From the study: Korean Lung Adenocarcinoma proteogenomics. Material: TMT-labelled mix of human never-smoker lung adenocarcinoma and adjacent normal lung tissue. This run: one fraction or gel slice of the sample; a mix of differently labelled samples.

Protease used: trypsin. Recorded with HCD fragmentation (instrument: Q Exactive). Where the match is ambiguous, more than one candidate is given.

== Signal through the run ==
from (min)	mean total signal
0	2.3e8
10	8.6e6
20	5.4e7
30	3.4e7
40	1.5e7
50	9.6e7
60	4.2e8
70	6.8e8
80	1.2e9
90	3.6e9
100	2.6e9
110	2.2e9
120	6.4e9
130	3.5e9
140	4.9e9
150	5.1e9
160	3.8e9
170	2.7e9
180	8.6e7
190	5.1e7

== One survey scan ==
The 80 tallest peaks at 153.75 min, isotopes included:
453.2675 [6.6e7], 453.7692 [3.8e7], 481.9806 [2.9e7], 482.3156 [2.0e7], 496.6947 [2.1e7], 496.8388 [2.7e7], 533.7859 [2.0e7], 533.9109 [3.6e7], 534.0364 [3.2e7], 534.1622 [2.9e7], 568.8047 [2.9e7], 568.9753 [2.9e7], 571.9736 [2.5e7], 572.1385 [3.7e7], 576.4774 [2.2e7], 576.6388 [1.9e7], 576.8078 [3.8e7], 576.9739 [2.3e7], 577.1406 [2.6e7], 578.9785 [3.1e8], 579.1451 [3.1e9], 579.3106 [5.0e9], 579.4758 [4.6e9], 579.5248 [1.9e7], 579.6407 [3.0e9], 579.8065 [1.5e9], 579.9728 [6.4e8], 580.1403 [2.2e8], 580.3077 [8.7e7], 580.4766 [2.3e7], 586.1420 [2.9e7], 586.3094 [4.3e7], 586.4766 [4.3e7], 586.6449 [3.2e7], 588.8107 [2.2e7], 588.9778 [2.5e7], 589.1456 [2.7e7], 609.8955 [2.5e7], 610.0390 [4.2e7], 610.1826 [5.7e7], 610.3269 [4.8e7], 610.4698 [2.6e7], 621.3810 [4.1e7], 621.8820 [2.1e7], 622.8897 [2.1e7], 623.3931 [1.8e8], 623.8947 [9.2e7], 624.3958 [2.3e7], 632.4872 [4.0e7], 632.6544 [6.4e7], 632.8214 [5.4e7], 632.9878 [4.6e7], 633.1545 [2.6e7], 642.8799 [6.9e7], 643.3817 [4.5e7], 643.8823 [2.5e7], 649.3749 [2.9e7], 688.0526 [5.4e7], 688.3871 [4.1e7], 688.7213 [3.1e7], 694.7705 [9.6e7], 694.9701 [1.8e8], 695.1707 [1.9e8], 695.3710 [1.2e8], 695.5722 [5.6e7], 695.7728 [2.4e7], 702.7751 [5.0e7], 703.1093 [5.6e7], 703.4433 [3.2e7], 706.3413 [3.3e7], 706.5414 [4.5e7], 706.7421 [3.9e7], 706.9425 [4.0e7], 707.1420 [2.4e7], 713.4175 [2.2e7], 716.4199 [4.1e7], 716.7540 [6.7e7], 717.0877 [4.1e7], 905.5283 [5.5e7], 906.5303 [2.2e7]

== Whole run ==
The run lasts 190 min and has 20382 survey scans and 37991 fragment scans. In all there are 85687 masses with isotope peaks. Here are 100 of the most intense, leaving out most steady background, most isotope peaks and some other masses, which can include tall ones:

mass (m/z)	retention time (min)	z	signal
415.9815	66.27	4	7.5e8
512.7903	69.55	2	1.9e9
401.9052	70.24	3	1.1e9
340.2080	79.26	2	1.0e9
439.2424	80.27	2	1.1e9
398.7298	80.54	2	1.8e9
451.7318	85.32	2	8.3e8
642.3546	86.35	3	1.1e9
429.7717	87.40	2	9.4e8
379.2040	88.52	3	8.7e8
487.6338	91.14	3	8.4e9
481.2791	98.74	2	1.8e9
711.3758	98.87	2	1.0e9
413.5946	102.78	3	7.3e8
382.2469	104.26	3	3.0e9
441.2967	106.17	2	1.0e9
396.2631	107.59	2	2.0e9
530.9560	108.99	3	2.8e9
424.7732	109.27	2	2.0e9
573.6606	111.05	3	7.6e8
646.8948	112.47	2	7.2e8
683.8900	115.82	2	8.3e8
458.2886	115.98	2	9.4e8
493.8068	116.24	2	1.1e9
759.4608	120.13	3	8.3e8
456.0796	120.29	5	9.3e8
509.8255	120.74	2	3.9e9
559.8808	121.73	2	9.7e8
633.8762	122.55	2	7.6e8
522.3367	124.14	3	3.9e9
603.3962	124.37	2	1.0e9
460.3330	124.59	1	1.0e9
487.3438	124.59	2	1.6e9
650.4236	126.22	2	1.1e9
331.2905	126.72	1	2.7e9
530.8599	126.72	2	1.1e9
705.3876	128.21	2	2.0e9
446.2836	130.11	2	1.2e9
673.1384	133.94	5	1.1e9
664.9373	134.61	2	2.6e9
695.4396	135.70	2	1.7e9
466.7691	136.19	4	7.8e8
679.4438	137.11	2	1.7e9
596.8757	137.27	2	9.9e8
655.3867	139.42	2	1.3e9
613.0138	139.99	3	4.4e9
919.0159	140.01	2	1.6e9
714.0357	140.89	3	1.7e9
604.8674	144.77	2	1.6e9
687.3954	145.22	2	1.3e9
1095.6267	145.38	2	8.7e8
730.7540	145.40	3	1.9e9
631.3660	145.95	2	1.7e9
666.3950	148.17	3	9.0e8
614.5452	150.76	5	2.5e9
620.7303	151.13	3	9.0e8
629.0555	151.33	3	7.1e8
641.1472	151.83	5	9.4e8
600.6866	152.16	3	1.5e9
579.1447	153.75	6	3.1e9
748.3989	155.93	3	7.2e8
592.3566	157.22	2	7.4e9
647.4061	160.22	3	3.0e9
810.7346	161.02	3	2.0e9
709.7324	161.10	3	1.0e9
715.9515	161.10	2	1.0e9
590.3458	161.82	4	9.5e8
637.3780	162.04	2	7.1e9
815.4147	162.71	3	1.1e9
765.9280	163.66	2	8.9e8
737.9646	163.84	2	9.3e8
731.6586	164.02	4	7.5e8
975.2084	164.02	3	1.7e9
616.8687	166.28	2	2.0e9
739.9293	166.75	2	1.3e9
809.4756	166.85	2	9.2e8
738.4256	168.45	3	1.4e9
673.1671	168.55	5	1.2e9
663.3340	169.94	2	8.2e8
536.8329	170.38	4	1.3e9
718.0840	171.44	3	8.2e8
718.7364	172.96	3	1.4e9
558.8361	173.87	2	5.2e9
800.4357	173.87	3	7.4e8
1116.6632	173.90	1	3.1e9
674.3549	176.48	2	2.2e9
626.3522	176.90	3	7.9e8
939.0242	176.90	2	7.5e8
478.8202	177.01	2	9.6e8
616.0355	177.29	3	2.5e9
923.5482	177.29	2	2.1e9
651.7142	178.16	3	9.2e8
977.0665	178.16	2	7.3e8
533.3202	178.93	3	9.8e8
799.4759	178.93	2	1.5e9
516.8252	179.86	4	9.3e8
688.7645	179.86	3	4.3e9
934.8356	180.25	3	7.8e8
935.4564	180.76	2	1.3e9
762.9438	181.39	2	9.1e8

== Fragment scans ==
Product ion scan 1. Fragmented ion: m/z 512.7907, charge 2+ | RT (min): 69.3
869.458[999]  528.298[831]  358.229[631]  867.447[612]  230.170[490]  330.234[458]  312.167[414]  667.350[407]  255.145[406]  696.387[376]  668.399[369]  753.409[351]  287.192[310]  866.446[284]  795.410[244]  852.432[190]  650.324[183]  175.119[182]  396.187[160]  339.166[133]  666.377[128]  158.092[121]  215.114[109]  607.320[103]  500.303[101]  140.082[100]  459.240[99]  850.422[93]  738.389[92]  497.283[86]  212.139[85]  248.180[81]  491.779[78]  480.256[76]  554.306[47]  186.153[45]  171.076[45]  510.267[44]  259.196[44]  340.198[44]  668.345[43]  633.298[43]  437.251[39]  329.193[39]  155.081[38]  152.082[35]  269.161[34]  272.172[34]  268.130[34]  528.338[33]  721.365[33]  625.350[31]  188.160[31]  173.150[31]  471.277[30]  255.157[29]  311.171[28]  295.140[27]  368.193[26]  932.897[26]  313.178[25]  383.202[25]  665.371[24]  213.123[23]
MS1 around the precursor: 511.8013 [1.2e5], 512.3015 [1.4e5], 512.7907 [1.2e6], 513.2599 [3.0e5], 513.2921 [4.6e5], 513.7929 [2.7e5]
Peaks accounted for: 175.119 (y1 +R), 272.172 (y2 +P), 329.193 (y3 +G), 497.283 (y5 +PA), 554.306 (y6 +G), 667.350 (y7 +P[+15.9949]), 738.389 (y8 +A), 287.192 (b1 +[+229.1629]-G), 358.229 (b2 +A), 471.277 (b3 +P[+15.9949]), 528.298 (b4 +G), 625.350 (b5 +P), 696.387 (b6 +A), 753.409 (b7 +G), 158.092 (y1-NH3), 255.145 (y2-NH3), 312.167 (y3-NH3), 383.202 (y4-NH3), 480.256 (y5-NH3), 650.324 (y7-NH3), 721.365 (y8-NH3), 259.196 (a1), 330.234 (a2), 500.303 (a4), 155.081 (int GP), 171.076 (int P[+15.9949]G), 268.130 (int P[+15.9949]GP), 339.166 (int AP[+15.9949]GP), 396.187 (int P[+15.9949]GPAG), 230.170 (intact tag)
Peptide: [+229.1629]-GAP[+15.9949]GPAGPR
Est. probability: 90%
Protein: Collagen alpha-1(III) chain (COL3A1, P02461)

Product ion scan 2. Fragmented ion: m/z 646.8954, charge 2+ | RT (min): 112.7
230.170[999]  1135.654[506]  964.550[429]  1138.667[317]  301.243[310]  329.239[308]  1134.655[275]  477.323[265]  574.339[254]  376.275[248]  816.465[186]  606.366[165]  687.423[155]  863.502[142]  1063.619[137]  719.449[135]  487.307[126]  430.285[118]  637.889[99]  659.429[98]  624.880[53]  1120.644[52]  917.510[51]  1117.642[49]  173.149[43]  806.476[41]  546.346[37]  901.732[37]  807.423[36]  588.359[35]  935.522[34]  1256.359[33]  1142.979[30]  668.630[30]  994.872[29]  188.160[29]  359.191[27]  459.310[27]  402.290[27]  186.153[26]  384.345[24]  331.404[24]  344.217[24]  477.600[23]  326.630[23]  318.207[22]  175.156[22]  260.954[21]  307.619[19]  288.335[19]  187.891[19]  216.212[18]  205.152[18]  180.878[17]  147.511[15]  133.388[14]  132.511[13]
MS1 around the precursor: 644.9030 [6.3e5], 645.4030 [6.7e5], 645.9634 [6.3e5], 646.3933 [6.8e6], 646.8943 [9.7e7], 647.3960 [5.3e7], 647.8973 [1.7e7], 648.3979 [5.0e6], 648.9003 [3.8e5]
Peaks accounted for: 376.275 (y1 +K[+229.1629]), 477.323 (y2 +T), 606.366 (y3 +E), 719.449 (y4 +L), 806.476 (y5 +S), 863.502 (y6 +G), 964.550 (y7 +T), 329.239 (b1 +[+229.1629]-V), 430.285 (b2 +T), 487.307 (b3 +G), 574.339 (b4 +S), 687.423 (b5 +L), 816.465 (b6 +E), 917.510 (b7 +T), 588.359 (y3-H2O), 301.243 (a1), 402.290 (a2), 459.310 (a3), 546.346 (a4), 659.429 (a5), 637.889 (prec-H2O++), 359.191 (int TGSL), 230.170 (intact tag)
Peptide: [+229.1629]-VTGSLETK[+229.1629]
Est. probability: 99%
Protein: Non-selective voltage-gated ion channel VDAC1 (VDAC1, P21796)

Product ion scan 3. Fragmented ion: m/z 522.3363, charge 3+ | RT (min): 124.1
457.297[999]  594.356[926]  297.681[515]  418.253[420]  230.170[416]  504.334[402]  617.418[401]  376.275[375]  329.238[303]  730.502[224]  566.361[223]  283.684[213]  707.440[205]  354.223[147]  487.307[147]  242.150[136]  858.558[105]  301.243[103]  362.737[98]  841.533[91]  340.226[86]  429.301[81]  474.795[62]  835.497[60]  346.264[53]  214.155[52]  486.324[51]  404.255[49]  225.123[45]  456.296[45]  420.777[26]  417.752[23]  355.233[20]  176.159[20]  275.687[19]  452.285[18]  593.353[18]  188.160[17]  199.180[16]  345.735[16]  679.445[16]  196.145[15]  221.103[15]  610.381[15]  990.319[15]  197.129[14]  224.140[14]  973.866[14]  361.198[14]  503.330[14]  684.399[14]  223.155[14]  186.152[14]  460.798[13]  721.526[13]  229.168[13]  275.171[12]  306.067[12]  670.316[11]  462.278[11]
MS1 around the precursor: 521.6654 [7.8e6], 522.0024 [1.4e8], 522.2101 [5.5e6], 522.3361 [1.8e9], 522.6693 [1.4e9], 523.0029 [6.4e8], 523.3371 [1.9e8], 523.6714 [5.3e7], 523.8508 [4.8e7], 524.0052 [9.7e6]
Peaks accounted for: 376.275 (y1 +K[+229.1629]), 504.334 (y2 +Q), 617.418 (y3 +L), 730.502 (y4 +L), 858.558 (y5 +Q), 486.324 (y6++ +I), 329.238 (b1 +[+229.1629]-V), 457.297 (b2 +Q), 594.356 (b3 +H), 297.681 (b3++), 707.440 (b4 +I), 354.223 (b4++), 835.497 (b5 +Q), 418.253 (b5++), 474.795 (b6++ +L), 487.307 (y2-NH3), 841.533 (y5-NH3), 301.243 (a1), 429.301 (a2), 566.361 (a3), 679.445 (a4), 214.155 (int IQ-CO), 242.150 (int IQ), 355.233 (int IQL), 230.170 (intact tag)
Peptide: [+229.1629]-VQHIQLLQK[+229.1629]
Est. probability: 99%
Protein: Fibrinogen alpha chain (FGA, P02671)

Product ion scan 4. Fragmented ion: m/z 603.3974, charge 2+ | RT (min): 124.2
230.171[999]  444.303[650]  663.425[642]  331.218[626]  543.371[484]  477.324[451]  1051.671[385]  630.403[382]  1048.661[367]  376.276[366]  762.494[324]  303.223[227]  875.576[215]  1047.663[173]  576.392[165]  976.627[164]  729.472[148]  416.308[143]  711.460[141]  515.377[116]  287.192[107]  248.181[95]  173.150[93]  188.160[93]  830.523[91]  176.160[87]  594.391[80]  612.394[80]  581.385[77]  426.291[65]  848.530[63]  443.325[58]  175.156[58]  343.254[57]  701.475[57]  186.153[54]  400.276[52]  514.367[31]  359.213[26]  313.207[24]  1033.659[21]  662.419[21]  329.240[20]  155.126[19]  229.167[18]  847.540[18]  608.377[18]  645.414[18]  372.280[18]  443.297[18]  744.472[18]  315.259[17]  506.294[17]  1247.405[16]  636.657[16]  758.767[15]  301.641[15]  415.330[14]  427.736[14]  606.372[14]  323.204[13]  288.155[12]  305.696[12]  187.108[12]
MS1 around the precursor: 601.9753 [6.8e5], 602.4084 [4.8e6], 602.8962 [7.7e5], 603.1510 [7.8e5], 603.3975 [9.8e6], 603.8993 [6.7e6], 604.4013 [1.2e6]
Peaks accounted for: 376.276 (y1 +K[+229.1629]), 477.324 (y2 +T), 576.392 (y3 +V), 663.425 (y4 +S), 762.494 (y5 +V), 875.576 (y6 +L), 331.218 (b1 +[+229.1629]-T), 444.303 (b2 +L), 543.371 (b3 +V), 630.403 (b4 +S), 729.472 (b5 +V), 830.523 (b6 +T), 645.414 (y4-H2O), 426.291 (b2-H2O), 612.394 (b4-H2O), 711.460 (b5-H2O), 303.223 (a1), 416.308 (a2), 515.377 (a3), 701.475 (a5), 594.391 (prec-H2O++), 187.108 (int VS), 288.155 (int SVT), 230.171 (intact tag)
Peptide: [+229.1629]-TLVSVTK[+229.1629]
Est. probability: 99%
Protein: Heat shock protein HSP 90-alpha (HSP90AA1, P07900) (or a close relative)

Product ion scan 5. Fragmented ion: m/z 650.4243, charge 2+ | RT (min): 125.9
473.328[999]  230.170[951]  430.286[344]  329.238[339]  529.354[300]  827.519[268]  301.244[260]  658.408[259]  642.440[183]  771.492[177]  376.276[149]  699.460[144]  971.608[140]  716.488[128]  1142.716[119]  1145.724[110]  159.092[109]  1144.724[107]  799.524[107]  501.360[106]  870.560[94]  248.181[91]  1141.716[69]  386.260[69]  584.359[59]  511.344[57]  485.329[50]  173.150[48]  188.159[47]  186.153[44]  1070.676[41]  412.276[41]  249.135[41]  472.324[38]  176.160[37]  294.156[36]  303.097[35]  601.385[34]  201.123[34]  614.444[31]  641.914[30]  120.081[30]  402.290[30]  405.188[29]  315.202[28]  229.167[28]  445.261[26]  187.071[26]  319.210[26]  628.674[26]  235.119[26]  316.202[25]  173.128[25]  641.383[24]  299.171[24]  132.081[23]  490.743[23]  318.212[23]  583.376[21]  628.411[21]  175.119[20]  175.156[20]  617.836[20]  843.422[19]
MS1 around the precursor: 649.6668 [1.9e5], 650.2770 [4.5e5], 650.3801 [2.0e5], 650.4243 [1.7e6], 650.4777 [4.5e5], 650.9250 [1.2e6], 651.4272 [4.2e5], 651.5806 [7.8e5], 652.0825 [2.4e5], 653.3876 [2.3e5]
Peaks accounted for: 376.276 (y1 +K[+229.1629]), 473.328 (y2 +P), 601.385 (y3 +Q), 658.408 (y4 +G), 771.492 (y5 +L), 870.560 (y6 +V), 971.608 (y7 +T), 329.238 (b1 +[+229.1629]-V), 430.286 (b2 +T), 529.354 (b3 +V), 642.440 (b4 +L), 699.460 (b5 +G), 827.519 (b6 +Q), 583.376 (y3-H2O), 584.359 (y3-NH3), 641.383 (y4-NH3), 412.276 (b2-H2O), 511.344 (b3-H2O), 301.244 (a1), 402.290 (a2), 501.360 (a3), 614.444 (a4), 799.524 (a6), 641.914 (prec-NH3++), 173.128 (int TV-CO), 201.123 (int TV), 299.171 (int LGQ), 230.170 (intact tag)
Peptide: [+229.1629]-VTVLGQPK[+229.1629]
Est. probability: 99%
Protein: Immunoglobulin lambda-1 light chain (P0DOX8) (or a close relative)

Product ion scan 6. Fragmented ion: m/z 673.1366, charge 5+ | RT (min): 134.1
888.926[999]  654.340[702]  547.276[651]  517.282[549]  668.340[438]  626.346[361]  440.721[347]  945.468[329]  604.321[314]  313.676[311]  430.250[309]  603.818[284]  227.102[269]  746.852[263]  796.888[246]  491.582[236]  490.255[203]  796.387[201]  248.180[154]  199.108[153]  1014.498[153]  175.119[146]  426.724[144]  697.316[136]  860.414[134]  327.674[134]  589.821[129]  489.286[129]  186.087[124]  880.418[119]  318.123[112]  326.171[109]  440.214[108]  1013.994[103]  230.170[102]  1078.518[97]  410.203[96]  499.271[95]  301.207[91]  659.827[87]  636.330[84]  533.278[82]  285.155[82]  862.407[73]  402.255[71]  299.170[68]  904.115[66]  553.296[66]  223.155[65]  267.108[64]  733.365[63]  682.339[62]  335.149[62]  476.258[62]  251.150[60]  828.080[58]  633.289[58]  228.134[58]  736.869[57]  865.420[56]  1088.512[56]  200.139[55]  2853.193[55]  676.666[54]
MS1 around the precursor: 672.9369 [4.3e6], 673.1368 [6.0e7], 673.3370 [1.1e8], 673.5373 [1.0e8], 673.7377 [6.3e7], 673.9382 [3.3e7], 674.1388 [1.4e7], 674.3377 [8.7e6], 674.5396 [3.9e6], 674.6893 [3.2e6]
Peaks accounted for: 175.119 (y1 +R), 335.149 (y2 +C[+57.0215]), 604.321 (y5 +GLV), 733.365 (y6 +E), 862.407 (y7 +E), 633.289 (y10++ +C[+57.0215]SR), 697.316 (y11++ +Q), 746.852 (y12++ +V), 796.387 (y13++ +V), 860.414 (y14++ +Q), 888.926 (y15++ +G), 945.468 (y16++ +L), 1013.994 (y17++ +H), 1078.518 (y18++ +E), 828.080 (y21+++ +VNI), 301.207 (b1 +[+229.1629]-A), 430.250 (b2 +E), 517.282 (b3 +S), 654.340 (b4 +H), 327.674 (b4++), 440.721 (b6++ +PE), 490.255 (b7++ +V), 547.276 (b8++ +N), 603.818 (b9++ +I), 668.340 (b10++ +E), 736.869 (b11++ +H), 491.582 (b11+++), 318.123 (y2-NH3), 1088.512 (y9-NH3), 880.418 (y15-NH3++), 499.271 (b3-H2O), 636.330 (b4-H2O), 659.827 (b10-NH3++), 402.255 (a2), 489.286 (a3), 626.346 (a4), 186.087 (int GQ), 199.108 (int PE-CO), 200.139 (int NI-CO), 223.155 (int HL-CO), 227.102 (int PE), 228.134 (int NI), 251.150 (int HL), 267.108 (int EH), 285.155 (int GQV), 299.170 (int LGQ), 326.171 (int PEV), 440.214 (int PEVN), 553.296 (int PEVNI), 682.339 (int PEVNIE), 230.170 (intact tag), 796.888 (y13++ isotope), 1014.498 (y17++ isotope)
Peptide: [+229.1629]-AESHPEVNIEHLGQVVQC[+57.0215]SREEGLVC[+57.0215]R
Est. probability: 99%
Protein: Mucin-5AC (MUC5AC, P98088)

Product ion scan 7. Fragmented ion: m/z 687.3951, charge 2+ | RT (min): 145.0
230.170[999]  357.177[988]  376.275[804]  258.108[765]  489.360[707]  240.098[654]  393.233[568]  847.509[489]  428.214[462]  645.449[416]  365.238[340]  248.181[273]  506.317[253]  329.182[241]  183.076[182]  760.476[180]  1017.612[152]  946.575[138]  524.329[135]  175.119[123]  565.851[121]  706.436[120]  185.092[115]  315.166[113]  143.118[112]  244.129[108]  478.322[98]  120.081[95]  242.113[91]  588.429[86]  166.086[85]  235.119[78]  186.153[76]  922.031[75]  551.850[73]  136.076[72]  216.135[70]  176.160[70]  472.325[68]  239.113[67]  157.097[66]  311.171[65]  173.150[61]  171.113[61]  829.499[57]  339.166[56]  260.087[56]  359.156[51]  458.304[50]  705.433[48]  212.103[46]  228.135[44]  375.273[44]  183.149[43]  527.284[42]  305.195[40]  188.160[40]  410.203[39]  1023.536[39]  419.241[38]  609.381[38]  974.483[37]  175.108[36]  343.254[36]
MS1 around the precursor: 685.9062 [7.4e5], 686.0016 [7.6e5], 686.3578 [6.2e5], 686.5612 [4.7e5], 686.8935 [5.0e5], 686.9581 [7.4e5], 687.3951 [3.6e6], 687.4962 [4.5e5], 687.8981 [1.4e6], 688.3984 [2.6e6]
Peaks accounted for: 376.275 (y1 +K[+229.1629]), 489.360 (y2 +I), 588.429 (y3 +V), 645.449 (y4 +G), 760.476 (y5 +D), 847.509 (y6 +S), 946.575 (y7 +V), 1017.612 (y8 +A), 258.108 (b3 +[+42.0106]-ASG), 357.177 (b4 +V), 428.214 (b5 +A), 527.284 (b6 +V), 829.499 (y6-H2O), 183.076 (b2-H2O), 240.098 (b3-H2O), 339.166 (b4-H2O), 410.203 (b5-H2O), 329.182 (a4), 143.118 (int VA-CO), 157.097 (int GV), 171.113 (int VA), 228.135 (int GVA), 244.129 (int SGV), 260.087 (int SDG), 315.166 (int SGVA), 359.156 (int VSDG), 230.170 (intact tag)
Peptide: [+42.0106]-ASGVAVSDGVIK[+229.1629]
Est. probability: 99%
Protein: Cofilin-1 (CFL1, P23528)

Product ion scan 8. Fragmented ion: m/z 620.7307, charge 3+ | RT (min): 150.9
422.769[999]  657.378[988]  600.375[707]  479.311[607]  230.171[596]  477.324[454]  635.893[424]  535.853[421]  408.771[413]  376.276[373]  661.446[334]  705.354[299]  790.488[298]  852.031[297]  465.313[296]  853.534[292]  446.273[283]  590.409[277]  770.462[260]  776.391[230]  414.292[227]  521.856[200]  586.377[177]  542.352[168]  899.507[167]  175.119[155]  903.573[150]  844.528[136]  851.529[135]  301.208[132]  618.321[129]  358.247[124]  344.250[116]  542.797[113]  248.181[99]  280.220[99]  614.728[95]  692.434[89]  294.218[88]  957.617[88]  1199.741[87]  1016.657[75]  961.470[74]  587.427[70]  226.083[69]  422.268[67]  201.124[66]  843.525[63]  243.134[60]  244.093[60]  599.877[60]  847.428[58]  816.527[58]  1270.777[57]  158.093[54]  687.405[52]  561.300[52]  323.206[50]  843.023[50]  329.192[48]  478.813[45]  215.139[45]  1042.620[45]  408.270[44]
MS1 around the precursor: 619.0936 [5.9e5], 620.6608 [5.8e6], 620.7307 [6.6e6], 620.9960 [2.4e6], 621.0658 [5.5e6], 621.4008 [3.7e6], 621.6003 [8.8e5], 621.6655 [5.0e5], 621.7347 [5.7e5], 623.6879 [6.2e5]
Peaks accounted for: 376.276 (y1 +K[+229.1629]), 477.324 (y2 +T), 590.409 (y3 +L), 661.446 (y4 +A), 790.488 (y5 +E), 903.573 (y6 +L), 1016.657 (y7 +L), 587.427 (b1 +[+229.1629]-K[+229.1629]), 294.218 (b1++), 358.247 (b2++ +Q), 844.528 (b3 +E), 422.769 (b3++), 957.617 (b4 +L), 479.311 (b4++), 535.853 (b5++ +L), 1199.741 (b6 +E), 600.375 (b6++), 1270.777 (b7 +A), 635.893 (b7++), 692.434 (b8++ +L), 614.728 (prec-H2O+++), 215.139 (int LT), 243.134 (int EL), 230.171 (intact tag)
Peptide: [+229.1629]-K[+229.1629]QELLEALTK[+229.1629]
Est. probability: 99%
Protein: X-ray repair cross-complementing protein 6 (XRCC6, P12956)
Further peaks fit a co-eluting peptide: [+229.1629]-ALQDLENAASGDATVR (3+, m/z 620.66): 175.119 (y1), 414.292 (b2), 446.273 (y4), 542.352 (b3), 561.300 (y5), 618.321 (y6), 657.378 (b4), 705.354 (y7), 770.462 (b5), 776.391 (y8), 847.428 (y9), 899.507 (b6), 961.470 (y10)

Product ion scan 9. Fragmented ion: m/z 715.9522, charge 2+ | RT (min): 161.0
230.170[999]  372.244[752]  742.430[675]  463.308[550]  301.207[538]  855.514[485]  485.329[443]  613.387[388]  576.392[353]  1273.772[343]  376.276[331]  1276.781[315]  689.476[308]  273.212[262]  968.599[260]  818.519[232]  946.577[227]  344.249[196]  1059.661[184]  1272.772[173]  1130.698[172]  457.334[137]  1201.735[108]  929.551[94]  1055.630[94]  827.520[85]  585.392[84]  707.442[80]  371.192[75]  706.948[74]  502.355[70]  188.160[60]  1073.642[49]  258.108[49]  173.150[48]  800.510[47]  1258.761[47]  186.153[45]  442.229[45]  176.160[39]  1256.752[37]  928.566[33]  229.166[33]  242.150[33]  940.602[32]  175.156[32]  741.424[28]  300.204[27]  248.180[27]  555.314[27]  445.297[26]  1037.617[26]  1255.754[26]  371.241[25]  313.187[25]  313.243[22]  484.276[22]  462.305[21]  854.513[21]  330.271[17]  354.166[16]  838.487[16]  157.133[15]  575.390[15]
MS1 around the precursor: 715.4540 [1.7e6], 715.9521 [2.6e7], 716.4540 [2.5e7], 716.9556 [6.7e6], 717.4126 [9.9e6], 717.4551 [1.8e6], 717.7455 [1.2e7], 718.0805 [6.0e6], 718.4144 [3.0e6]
Peaks accounted for: 376.276 (y1 +K[+229.1629]), 463.308 (y2 +S), 576.392 (y3 +L), 689.476 (y4 +L), 818.519 (y5 +E), 946.577 (y6 +Q), 1059.661 (y7 +L), 1130.698 (y8 +A), 301.207 (b1 +[+229.1629]-A), 372.244 (b2 +A), 485.329 (b3 +L), 613.387 (b4 +Q), 742.430 (b5 +E), 855.514 (b6 +L), 968.599 (b7 +L), 1055.630 (b8 +S), 445.297 (y2-H2O), 800.510 (y5-H2O), 928.566 (y6-H2O), 929.551 (y6-NH3), 838.487 (b6-NH3), 1037.617 (b8-H2O), 273.212 (a1), 344.249 (a2), 457.334 (a3), 585.392 (a4), 827.520 (a6), 940.602 (a7), 706.948 (prec-H2O++), 707.442 (prec-NH3++), 242.150 (int LQ), 258.108 (int QE), 313.187 (int ALQ), 371.192 (int LQE), 442.229 (int ALQE), 484.276 (int LQEL), 230.170 (intact tag)
Peptide: [+229.1629]-AALQELLSK[+229.1629]
Est. probability: 99%
Protein: Small ribosomal subunit protein eS25 (RPS25, P62851)

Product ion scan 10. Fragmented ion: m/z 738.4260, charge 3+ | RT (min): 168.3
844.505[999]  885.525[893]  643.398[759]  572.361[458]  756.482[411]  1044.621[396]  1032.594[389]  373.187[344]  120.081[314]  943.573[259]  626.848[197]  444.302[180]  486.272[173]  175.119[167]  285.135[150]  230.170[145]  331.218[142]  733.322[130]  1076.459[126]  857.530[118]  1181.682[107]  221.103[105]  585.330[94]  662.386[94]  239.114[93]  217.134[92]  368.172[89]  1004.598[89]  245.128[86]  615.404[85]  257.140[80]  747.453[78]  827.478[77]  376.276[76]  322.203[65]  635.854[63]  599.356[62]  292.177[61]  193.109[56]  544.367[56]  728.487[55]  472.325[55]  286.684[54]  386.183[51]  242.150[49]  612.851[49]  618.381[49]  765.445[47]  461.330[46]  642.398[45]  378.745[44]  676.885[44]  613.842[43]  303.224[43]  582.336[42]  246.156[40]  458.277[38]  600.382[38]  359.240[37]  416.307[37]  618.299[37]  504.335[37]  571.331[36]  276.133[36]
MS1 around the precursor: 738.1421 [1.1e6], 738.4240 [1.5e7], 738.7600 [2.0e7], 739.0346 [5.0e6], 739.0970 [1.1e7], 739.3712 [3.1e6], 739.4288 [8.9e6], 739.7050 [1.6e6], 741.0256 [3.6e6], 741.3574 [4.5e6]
Peaks accounted for: 175.119 (y1 +R), 246.156 (y2 +A), 359.240 (y3 +L), 472.325 (y4 +L), 600.382 (y5 +Q), 747.453 (y6 +F), 844.505 (y7 +P), 943.573 (y8 +V), 1044.621 (y9 +T), 1181.682 (y10 +H), 331.218 (b1 +[+229.1629]-T), 444.302 (b2 +L), 572.361 (b3 +Q), 643.398 (b4 +A), 756.482 (b5 +L), 885.525 (b6 +E), 1032.594 (b7 +F), 585.330 (b8++ +H), 635.854 (b9++ +T), 827.478 (y7-NH3), 582.336 (y10-H2O++), 626.848 (b9-H2O++), 303.224 (a1), 416.307 (a2), 544.367 (a3), 615.404 (a4), 728.487 (a5), 857.530 (a6), 1004.598 (a7), 217.134 (int PF-CO), 221.103 (int HT-H2O), 239.114 (int HT), 242.150 (int LQ), 245.128 (int PF), 257.140 (int FH-CO), 276.133 (int FQ), 285.135 (int FH), 368.172 (int FHT-H2O), 373.187 (int PFQ), 386.183 (int FHT), 486.272 (int PFQL), 599.356 (int PFQLL), 120.081 (immonium F), 230.170 (intact tag)
Peptide: [+229.1629]-TLQALEFHTVPFQLLAR
Est. probability: 99%
Protein: Galectin-3-binding protein (LGALS3BP, Q08380)

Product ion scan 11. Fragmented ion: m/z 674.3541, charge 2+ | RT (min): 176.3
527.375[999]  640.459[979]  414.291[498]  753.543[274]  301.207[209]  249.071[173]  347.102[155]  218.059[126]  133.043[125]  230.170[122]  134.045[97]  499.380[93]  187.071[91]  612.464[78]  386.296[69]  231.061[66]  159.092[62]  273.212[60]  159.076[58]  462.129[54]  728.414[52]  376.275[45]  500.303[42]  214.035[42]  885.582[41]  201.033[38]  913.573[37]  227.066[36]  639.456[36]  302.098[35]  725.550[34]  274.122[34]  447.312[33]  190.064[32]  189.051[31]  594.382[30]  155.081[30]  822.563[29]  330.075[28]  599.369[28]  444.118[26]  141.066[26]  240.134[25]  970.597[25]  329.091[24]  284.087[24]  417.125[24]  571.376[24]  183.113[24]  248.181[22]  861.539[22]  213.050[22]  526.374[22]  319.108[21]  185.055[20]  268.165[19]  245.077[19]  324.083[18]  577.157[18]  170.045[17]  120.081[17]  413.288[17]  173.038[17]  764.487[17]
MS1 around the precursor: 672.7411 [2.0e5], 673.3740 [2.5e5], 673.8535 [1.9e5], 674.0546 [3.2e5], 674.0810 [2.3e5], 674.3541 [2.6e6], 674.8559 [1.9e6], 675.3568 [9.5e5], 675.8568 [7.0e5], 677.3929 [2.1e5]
Peaks accounted for: 134.045 (y1 +D), 249.071 (y2 +D), 301.207 (b1 +[+229.1629]-A), 414.291 (b2 +L), 527.375 (b3 +L), 640.459 (b4 +L), 753.543 (b5 +L), 913.573 (b6 +C[+57.0215]), 970.597 (b7 +G), 231.061 (y2-H2O), 417.125 (y4-H2O), 577.157 (y5-H2O), 273.212 (a1), 386.296 (a2), 499.380 (a3), 612.464 (a4), 725.550 (a5), 885.582 (a6), 159.076 (int GE-CO), 187.071 (int GE), 190.064 (int C[+57.0215]G-CO), 218.059 (int C[+57.0215]G), 227.066 (int ED-H2O), 245.077 (int ED), 274.122 (int LC[+57.0215]), 284.087 (int GED-H2O), 302.098 (int GED), 329.091 (int C[+57.0215]GE-H2O), 347.102 (int C[+57.0215]GE), 462.129 (int C[+57.0215]GED), 133.043 (immonium C(cam)), 230.170 (intact tag)
Peptide: [+229.1629]-ALLLLC[+57.0215]GEDD
Est. probability: 99%
Protein: Annexin A5 (ANXA5, P08758)

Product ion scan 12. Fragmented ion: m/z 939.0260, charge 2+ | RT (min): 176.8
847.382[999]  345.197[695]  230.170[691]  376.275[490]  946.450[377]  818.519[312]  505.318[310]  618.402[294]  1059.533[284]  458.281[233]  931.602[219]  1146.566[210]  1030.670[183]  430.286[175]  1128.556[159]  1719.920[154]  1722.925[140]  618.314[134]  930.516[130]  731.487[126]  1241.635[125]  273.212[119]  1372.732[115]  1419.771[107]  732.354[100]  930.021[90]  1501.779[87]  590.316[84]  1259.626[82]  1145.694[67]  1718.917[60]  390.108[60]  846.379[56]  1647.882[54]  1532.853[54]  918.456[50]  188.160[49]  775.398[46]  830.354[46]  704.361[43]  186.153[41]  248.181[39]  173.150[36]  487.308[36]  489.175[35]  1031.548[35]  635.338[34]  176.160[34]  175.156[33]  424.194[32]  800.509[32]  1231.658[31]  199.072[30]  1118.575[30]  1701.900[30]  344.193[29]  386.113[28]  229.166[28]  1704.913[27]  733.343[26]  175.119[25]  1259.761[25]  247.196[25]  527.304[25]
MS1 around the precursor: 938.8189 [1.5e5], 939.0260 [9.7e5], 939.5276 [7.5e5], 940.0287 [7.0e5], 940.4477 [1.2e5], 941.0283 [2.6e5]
Peaks accounted for: 376.275 (y1 +K[+229.1629]), 505.318 (y2 +E), 618.402 (y3 +L), 731.487 (y4 +L), 818.519 (y5 +S), 931.602 (y6 +L), 1030.670 (y7 +V), 1145.694 (y8 +D), 1419.771 (y10 +C[+57.0215]N), 1532.853 (y11 +I), 345.197 (b1 +[+229.1629]-D), 458.281 (b2 +I), 618.314 (b3 +C[+57.0215]), 732.354 (b4 +N), 847.382 (b5 +D), 946.450 (b6 +V), 1059.533 (b7 +L), 1146.566 (b8 +S), 1372.732 (b10 +LL), 1501.779 (b11 +E), 487.308 (y2-H2O), 800.509 (y5-H2O), 830.354 (b5-NH3), 1128.556 (b8-H2O), 1241.635 (b9-H2O), 430.286 (a2), 590.316 (a3), 704.361 (a4), 918.456 (a6), 1118.575 (a8), 930.021 (prec-H2O++), 930.516 (prec-NH3++), 390.108 (int C[+57.0215]ND), 489.175 (int C[+57.0215]NDV), 230.170 (intact tag)
Peptide: [+229.1629]-DIC[+57.0215]NDVLSLLEK[+229.1629]
Est. probability: 99%
Protein: 14-3-3 protein zeta/delta (YWHAZ, P63104)

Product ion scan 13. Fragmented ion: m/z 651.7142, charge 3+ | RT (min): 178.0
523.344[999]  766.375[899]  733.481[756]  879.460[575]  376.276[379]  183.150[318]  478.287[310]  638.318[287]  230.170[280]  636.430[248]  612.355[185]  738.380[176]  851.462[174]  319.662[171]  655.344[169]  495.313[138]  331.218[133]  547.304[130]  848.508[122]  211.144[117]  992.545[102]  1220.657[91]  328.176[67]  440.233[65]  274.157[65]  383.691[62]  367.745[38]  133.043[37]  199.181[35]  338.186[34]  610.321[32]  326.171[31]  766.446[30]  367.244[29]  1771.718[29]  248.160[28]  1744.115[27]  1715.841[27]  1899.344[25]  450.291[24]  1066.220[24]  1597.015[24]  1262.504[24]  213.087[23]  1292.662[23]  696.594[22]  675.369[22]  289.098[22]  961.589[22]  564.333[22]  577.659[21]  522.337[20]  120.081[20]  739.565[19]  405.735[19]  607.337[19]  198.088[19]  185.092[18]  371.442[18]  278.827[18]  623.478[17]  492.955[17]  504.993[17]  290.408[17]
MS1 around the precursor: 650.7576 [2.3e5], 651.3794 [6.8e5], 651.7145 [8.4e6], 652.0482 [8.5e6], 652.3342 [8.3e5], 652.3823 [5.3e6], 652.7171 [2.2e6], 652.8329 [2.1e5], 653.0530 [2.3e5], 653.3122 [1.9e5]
Peaks accounted for: 376.276 (y1 +K[+229.1629]), 523.344 (y2 +F), 636.430 (y3 +I), 733.481 (y4 +P), 367.244 (y4++), 848.508 (y5 +D), 961.589 (y6 +L), 331.218 (b1 +[+229.1629]-T), 478.287 (b2 +F), 638.318 (b3 +C[+57.0215]), 766.375 (b4 +Q), 879.460 (b5 +L), 992.545 (b6 +I), 1220.657 (b8 +LD), 450.291 (a2), 610.321 (a3), 738.380 (a4), 851.462 (a5), 183.150 (int PI-CO), 185.092 (int DP-CO), 211.144 (int PI), 213.087 (int DP), 289.098 (int C[+57.0215]Q), 326.171 (int LDP), 120.081 (immonium F), 133.043 (immonium C(cam)), 230.170 (intact tag)
Peptide: [+229.1629]-TFC[+57.0215]QLILDPIFK[+229.1629]
Est. probability: 99%
Protein: Elongation factor 2 (EEF2, P13639)

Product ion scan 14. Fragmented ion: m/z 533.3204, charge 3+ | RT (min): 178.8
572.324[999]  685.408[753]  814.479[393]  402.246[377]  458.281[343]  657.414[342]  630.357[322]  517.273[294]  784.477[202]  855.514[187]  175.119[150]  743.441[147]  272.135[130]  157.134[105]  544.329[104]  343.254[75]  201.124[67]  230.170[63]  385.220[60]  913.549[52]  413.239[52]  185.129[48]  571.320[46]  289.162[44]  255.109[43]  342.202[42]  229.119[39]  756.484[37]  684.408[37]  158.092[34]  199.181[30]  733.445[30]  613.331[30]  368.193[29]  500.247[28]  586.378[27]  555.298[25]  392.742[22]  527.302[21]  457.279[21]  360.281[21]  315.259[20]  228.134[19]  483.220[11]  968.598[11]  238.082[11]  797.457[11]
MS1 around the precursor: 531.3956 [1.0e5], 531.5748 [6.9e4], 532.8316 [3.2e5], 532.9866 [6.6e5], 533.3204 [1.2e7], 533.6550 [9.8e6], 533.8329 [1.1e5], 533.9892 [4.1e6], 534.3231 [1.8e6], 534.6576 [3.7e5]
Peaks accounted for: 175.119 (y1 +R), 289.162 (y2 +N), 402.246 (y3 +I), 517.273 (y4 +D), 630.357 (y5 +L), 743.441 (y6 +I), 814.479 (y7 +A), 913.549 (y8 +V), 457.279 (y8++), 343.254 (b1 +[+229.1629]-L), 458.281 (b2 +D), 572.324 (b3 +N), 685.408 (b4 +L), 784.477 (b5 +V), 855.514 (b6 +A), 968.598 (b7 +I), 158.092 (y1-NH3), 272.135 (y2-NH3), 385.220 (y3-NH3), 500.247 (y4-NH3), 613.331 (y5-NH3), 797.457 (y7-NH3), 555.298 (b3-NH3), 315.259 (a1), 544.329 (a3), 657.414 (a4), 756.484 (a5), 157.134 (int AI-CO), 185.129 (int AI), 201.124 (int LD-CO), 228.134 (int NL), 229.119 (int LD), 342.202 (int ILD), 413.239 (int AILD), 230.170 (intact tag)
Peptide: [+229.1629]-LDNLVAILDINR
Est. probability: 99%
Protein: Transketolase (TKT, P29401)

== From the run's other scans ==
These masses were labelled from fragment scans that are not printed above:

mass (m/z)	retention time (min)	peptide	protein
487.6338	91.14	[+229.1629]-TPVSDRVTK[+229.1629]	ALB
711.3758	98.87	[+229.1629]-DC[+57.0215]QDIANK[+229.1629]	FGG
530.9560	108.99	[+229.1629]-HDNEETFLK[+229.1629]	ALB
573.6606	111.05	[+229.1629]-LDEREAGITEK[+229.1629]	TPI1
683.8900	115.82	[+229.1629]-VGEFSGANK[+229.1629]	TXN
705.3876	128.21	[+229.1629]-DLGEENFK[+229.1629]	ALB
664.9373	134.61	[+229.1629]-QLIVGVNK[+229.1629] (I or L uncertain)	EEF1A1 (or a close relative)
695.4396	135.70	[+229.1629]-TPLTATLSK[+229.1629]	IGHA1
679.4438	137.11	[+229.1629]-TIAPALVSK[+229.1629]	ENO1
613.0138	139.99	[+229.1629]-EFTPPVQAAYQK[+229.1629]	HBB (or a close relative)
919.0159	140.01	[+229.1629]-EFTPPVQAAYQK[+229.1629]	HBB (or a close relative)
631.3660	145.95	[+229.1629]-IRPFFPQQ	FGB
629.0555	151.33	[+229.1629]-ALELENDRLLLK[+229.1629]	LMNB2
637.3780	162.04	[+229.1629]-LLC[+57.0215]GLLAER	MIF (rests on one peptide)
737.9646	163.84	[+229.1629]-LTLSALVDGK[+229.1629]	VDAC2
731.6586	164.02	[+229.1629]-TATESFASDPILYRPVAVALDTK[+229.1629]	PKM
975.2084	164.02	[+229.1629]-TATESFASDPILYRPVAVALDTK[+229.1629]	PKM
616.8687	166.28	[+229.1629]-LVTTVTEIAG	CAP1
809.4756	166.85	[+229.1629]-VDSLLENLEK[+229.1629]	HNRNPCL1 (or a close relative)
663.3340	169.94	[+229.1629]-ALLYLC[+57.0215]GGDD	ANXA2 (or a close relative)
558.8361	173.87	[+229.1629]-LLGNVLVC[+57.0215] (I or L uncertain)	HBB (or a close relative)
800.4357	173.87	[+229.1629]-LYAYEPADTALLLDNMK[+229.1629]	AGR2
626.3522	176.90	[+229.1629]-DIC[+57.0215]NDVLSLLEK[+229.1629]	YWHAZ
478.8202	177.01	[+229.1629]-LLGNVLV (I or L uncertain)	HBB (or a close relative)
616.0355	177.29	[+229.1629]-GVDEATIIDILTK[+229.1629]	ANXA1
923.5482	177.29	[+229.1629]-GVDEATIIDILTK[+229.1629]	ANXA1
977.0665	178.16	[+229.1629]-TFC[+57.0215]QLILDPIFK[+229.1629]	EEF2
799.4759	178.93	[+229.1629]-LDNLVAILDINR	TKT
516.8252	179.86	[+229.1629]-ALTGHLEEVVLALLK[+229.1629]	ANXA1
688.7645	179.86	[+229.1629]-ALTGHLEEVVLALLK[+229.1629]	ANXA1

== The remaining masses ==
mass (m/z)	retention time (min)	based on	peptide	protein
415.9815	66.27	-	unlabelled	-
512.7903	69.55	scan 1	[+229.1629]-GAP[+15.9949]GPAGPR	COL3A1
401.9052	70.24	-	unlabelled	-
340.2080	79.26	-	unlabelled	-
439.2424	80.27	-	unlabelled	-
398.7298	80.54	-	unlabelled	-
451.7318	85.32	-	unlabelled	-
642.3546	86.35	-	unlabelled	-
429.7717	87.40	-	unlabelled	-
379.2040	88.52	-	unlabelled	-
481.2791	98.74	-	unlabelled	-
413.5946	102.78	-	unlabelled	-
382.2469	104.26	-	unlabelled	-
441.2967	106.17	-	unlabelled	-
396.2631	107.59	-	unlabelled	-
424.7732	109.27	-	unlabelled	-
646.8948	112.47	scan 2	[+229.1629]-VTGSLETK[+229.1629]	VDAC1
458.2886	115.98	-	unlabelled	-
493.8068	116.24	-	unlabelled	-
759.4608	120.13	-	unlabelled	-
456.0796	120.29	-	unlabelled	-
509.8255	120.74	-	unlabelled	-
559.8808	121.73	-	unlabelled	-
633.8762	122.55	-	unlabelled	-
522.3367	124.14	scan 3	[+229.1629]-VQHIQLLQK[+229.1629]	FGA
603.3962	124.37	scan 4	[+229.1629]-TLVSVTK[+229.1629]	HSP90AA1 (or a close relative)
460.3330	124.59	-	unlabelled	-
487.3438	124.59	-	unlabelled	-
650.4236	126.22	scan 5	[+229.1629]-VTVLGQPK[+229.1629]	Immunoglobulin lambda-1 light chain (P0DOX8) (or a close relative)
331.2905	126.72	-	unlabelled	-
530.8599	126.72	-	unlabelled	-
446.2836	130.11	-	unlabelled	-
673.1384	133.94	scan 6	[+229.1629]-AESHPEVNIEHLGQVVQC[+57.0215]SREEGLVC[+57.0215]R	MUC5AC
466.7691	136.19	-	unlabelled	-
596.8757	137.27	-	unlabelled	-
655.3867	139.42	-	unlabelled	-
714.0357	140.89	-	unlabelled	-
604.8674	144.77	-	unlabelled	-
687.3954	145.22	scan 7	[+42.0106]-ASGVAVSDGVIK[+229.1629]	CFL1
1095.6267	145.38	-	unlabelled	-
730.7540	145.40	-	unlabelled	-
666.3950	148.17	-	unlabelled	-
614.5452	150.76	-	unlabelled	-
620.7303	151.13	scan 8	[+229.1629]-K[+229.1629]QELLEALTK[+229.1629]	XRCC6
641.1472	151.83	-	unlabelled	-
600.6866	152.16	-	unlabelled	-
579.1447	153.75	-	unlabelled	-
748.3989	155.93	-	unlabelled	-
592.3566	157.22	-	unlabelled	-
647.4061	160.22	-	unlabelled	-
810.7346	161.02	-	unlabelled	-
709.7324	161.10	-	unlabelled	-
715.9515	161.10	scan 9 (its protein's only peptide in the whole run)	[+229.1629]-AALQELLSK[+229.1629]	RPS25 (rests on one peptide)
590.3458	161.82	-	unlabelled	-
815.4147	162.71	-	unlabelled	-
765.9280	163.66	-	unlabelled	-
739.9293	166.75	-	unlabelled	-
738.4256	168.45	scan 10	[+229.1629]-TLQALEFHTVPFQLLAR	LGALS3BP
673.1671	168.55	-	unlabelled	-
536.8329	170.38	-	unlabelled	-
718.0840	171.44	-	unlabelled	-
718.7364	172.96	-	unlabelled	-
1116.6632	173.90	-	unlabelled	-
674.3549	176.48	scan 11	[+229.1629]-ALLLLC[+57.0215]GEDD	ANXA5
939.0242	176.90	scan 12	[+229.1629]-DIC[+57.0215]NDVLSLLEK[+229.1629]	YWHAZ
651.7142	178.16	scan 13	[+229.1629]-TFC[+57.0215]QLILDPIFK[+229.1629]	EEF2
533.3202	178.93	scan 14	[+229.1629]-LDNLVAILDINR	TKT
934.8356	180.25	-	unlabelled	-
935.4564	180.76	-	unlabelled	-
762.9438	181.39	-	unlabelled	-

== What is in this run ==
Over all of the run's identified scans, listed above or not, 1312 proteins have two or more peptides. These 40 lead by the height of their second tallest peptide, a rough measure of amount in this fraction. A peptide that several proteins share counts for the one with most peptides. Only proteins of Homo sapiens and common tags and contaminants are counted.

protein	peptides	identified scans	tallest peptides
Hemoglobin subunit beta (HBB, P68871)	12	26	5.2e9 4.4e9 9.6e8
Albumin (ALB, P02768)	61	105	8.4e9 2.8e9 2.0e9
Annexin A1 (ANXA1, P04083)	9	18	4.3e9 2.5e9 2.9e8
Alpha-enolase (ENO1, P06733)	9	19	1.7e9 1.6e9 1.6e8
Triosephosphate isomerase (TPI1, P60174)	7	16	1.2e9 7.6e8 4.9e8
Immunoglobulin heavy constant alpha 1 (IGHA1, P01876)	10	20	1.7e9 5.8e8 3.4e8
Collagen alpha-3(VI) chain (COL6A3, P12111)	29	39	5.4e8 5.1e8 3.3e8
Plectin (PLEC, Q15149)	49	61	6.5e8 4.9e8 3.6e8
Fibrinogen alpha chain (FGA, P02671)	13	22	3.9e9 4.6e8 2.6e7
Fibronectin (FN1, P02751)	25	41	7.1e8 4.2e8 1.4e8
Mucin-5AC (MUC5AC, P98088)	18	25	1.1e9 4.2e8 9.9e7
Actin, cytoplasmic 2 (ACTG1, P63261)	26	62	7.3e9 3.5e8 3.5e8
Non-selective voltage-gated ion channel VDAC1 (VDAC1, P21796)	4	7	7.2e8 3.3e8 1.7e7
Major vault protein (MVP, Q14764)	13	17	5.0e8 2.9e8 2.2e8
Profilin-1 (PFN1, P07737)	6	11	3.5e8 2.5e8 4.5e7
Annexin A6 (ANXA6, P08133)	5	6	5.9e8 2.5e8 1.6e8
Keratin, type II cytoskeletal 8 (KRT8, P05787)	18	26	3.5e8 2.4e8 2.1e8
Immunoglobulin kappa light chain (P0DOX7) (or a close relative)	5	9	2.4e8 2.2e8 1.2e7
Glyceraldehyde-3-phosphate dehydrogenase (GAPDH, P04406)	14	24	3.6e9 2.1e8 1.4e8
Carbonic anhydrase 1 (CA1, P00915)	5	10	3.7e9 2.1e8 3.1e6
Protein disulfide-isomerase (P4HB, P07237)	13	18	2.0e8 2.0e8 8.7e7
Immunoglobulin lambda-1 light chain (P0DOX8) (or a close relative)	7	11	1.1e9 1.8e8 1.2e7
Complement C3 (C3, P01024)	14	18	1.9e8 1.6e8 5.3e7
T-complex protein 1 subunit zeta (CCT6A, P40227)	5	6	2.1e8 1.6e8 2.7e7
Large ribosomal subunit protein uL22 (RPL17, P18621)	4	5	2.3e8 1.6e8 1.7e7
Pyruvate kinase PKM (PKM, P14618)	22	27	7.5e8 1.5e8 1.4e8
Cofilin-1 (CFL1, P23528)	8	21	1.3e9 1.5e8 3.4e7
Coatomer subunit beta (COPB1, P53618)	4	6	2.4e8 1.5e8 2.1e6
Prelamin-A/C (LMNA, P02545)	12	16	1.5e8 1.4e8 1.1e8
Coatomer subunit gamma-1 (COPG1, Q9Y678)	6	8	2.4e8 1.4e8 7.5e7
Talin-1 (TLN1, Q9Y490)	14	18	2.1e8 1.3e8 9.0e7
Heat shock protein HSP 90-alpha (HSP90AA1, P07900)	13	18	1.0e9 1.3e8 3.2e7
Protein disulfide-isomerase A4 (PDIA4, P13667)	9	16	1.9e8 1.3e8 9.8e7
Peroxiredoxin-2 (PRDX2, P32119)	4	7	5.2e8 1.3e8 7.6e7
Small ribosomal subunit protein uS3 (RPS3, P23396)	4	6	1.6e8 1.3e8 7.1e7
Proteasome subunit alpha type-6 (PSMA6, P60900)	3	4	3.0e8 1.3e8 1.7e7
Electron transfer flavoprotein subunit alpha, mitochondrial (ETFA, P13804)	2	3	2.0e8 1.3e8
Fibrinogen beta chain (FGB, P02675)	14	24	1.7e9 1.2e8 6.3e7
Isocitrate dehydrogenase [NADP], mitochondrial (IDH2, P48735)	3	4	5.9e8 1.2e8 6.8e5
Clathrin heavy chain 1 (CLTC, Q00610)	13	21	2.5e8 1.1e8 6.1e7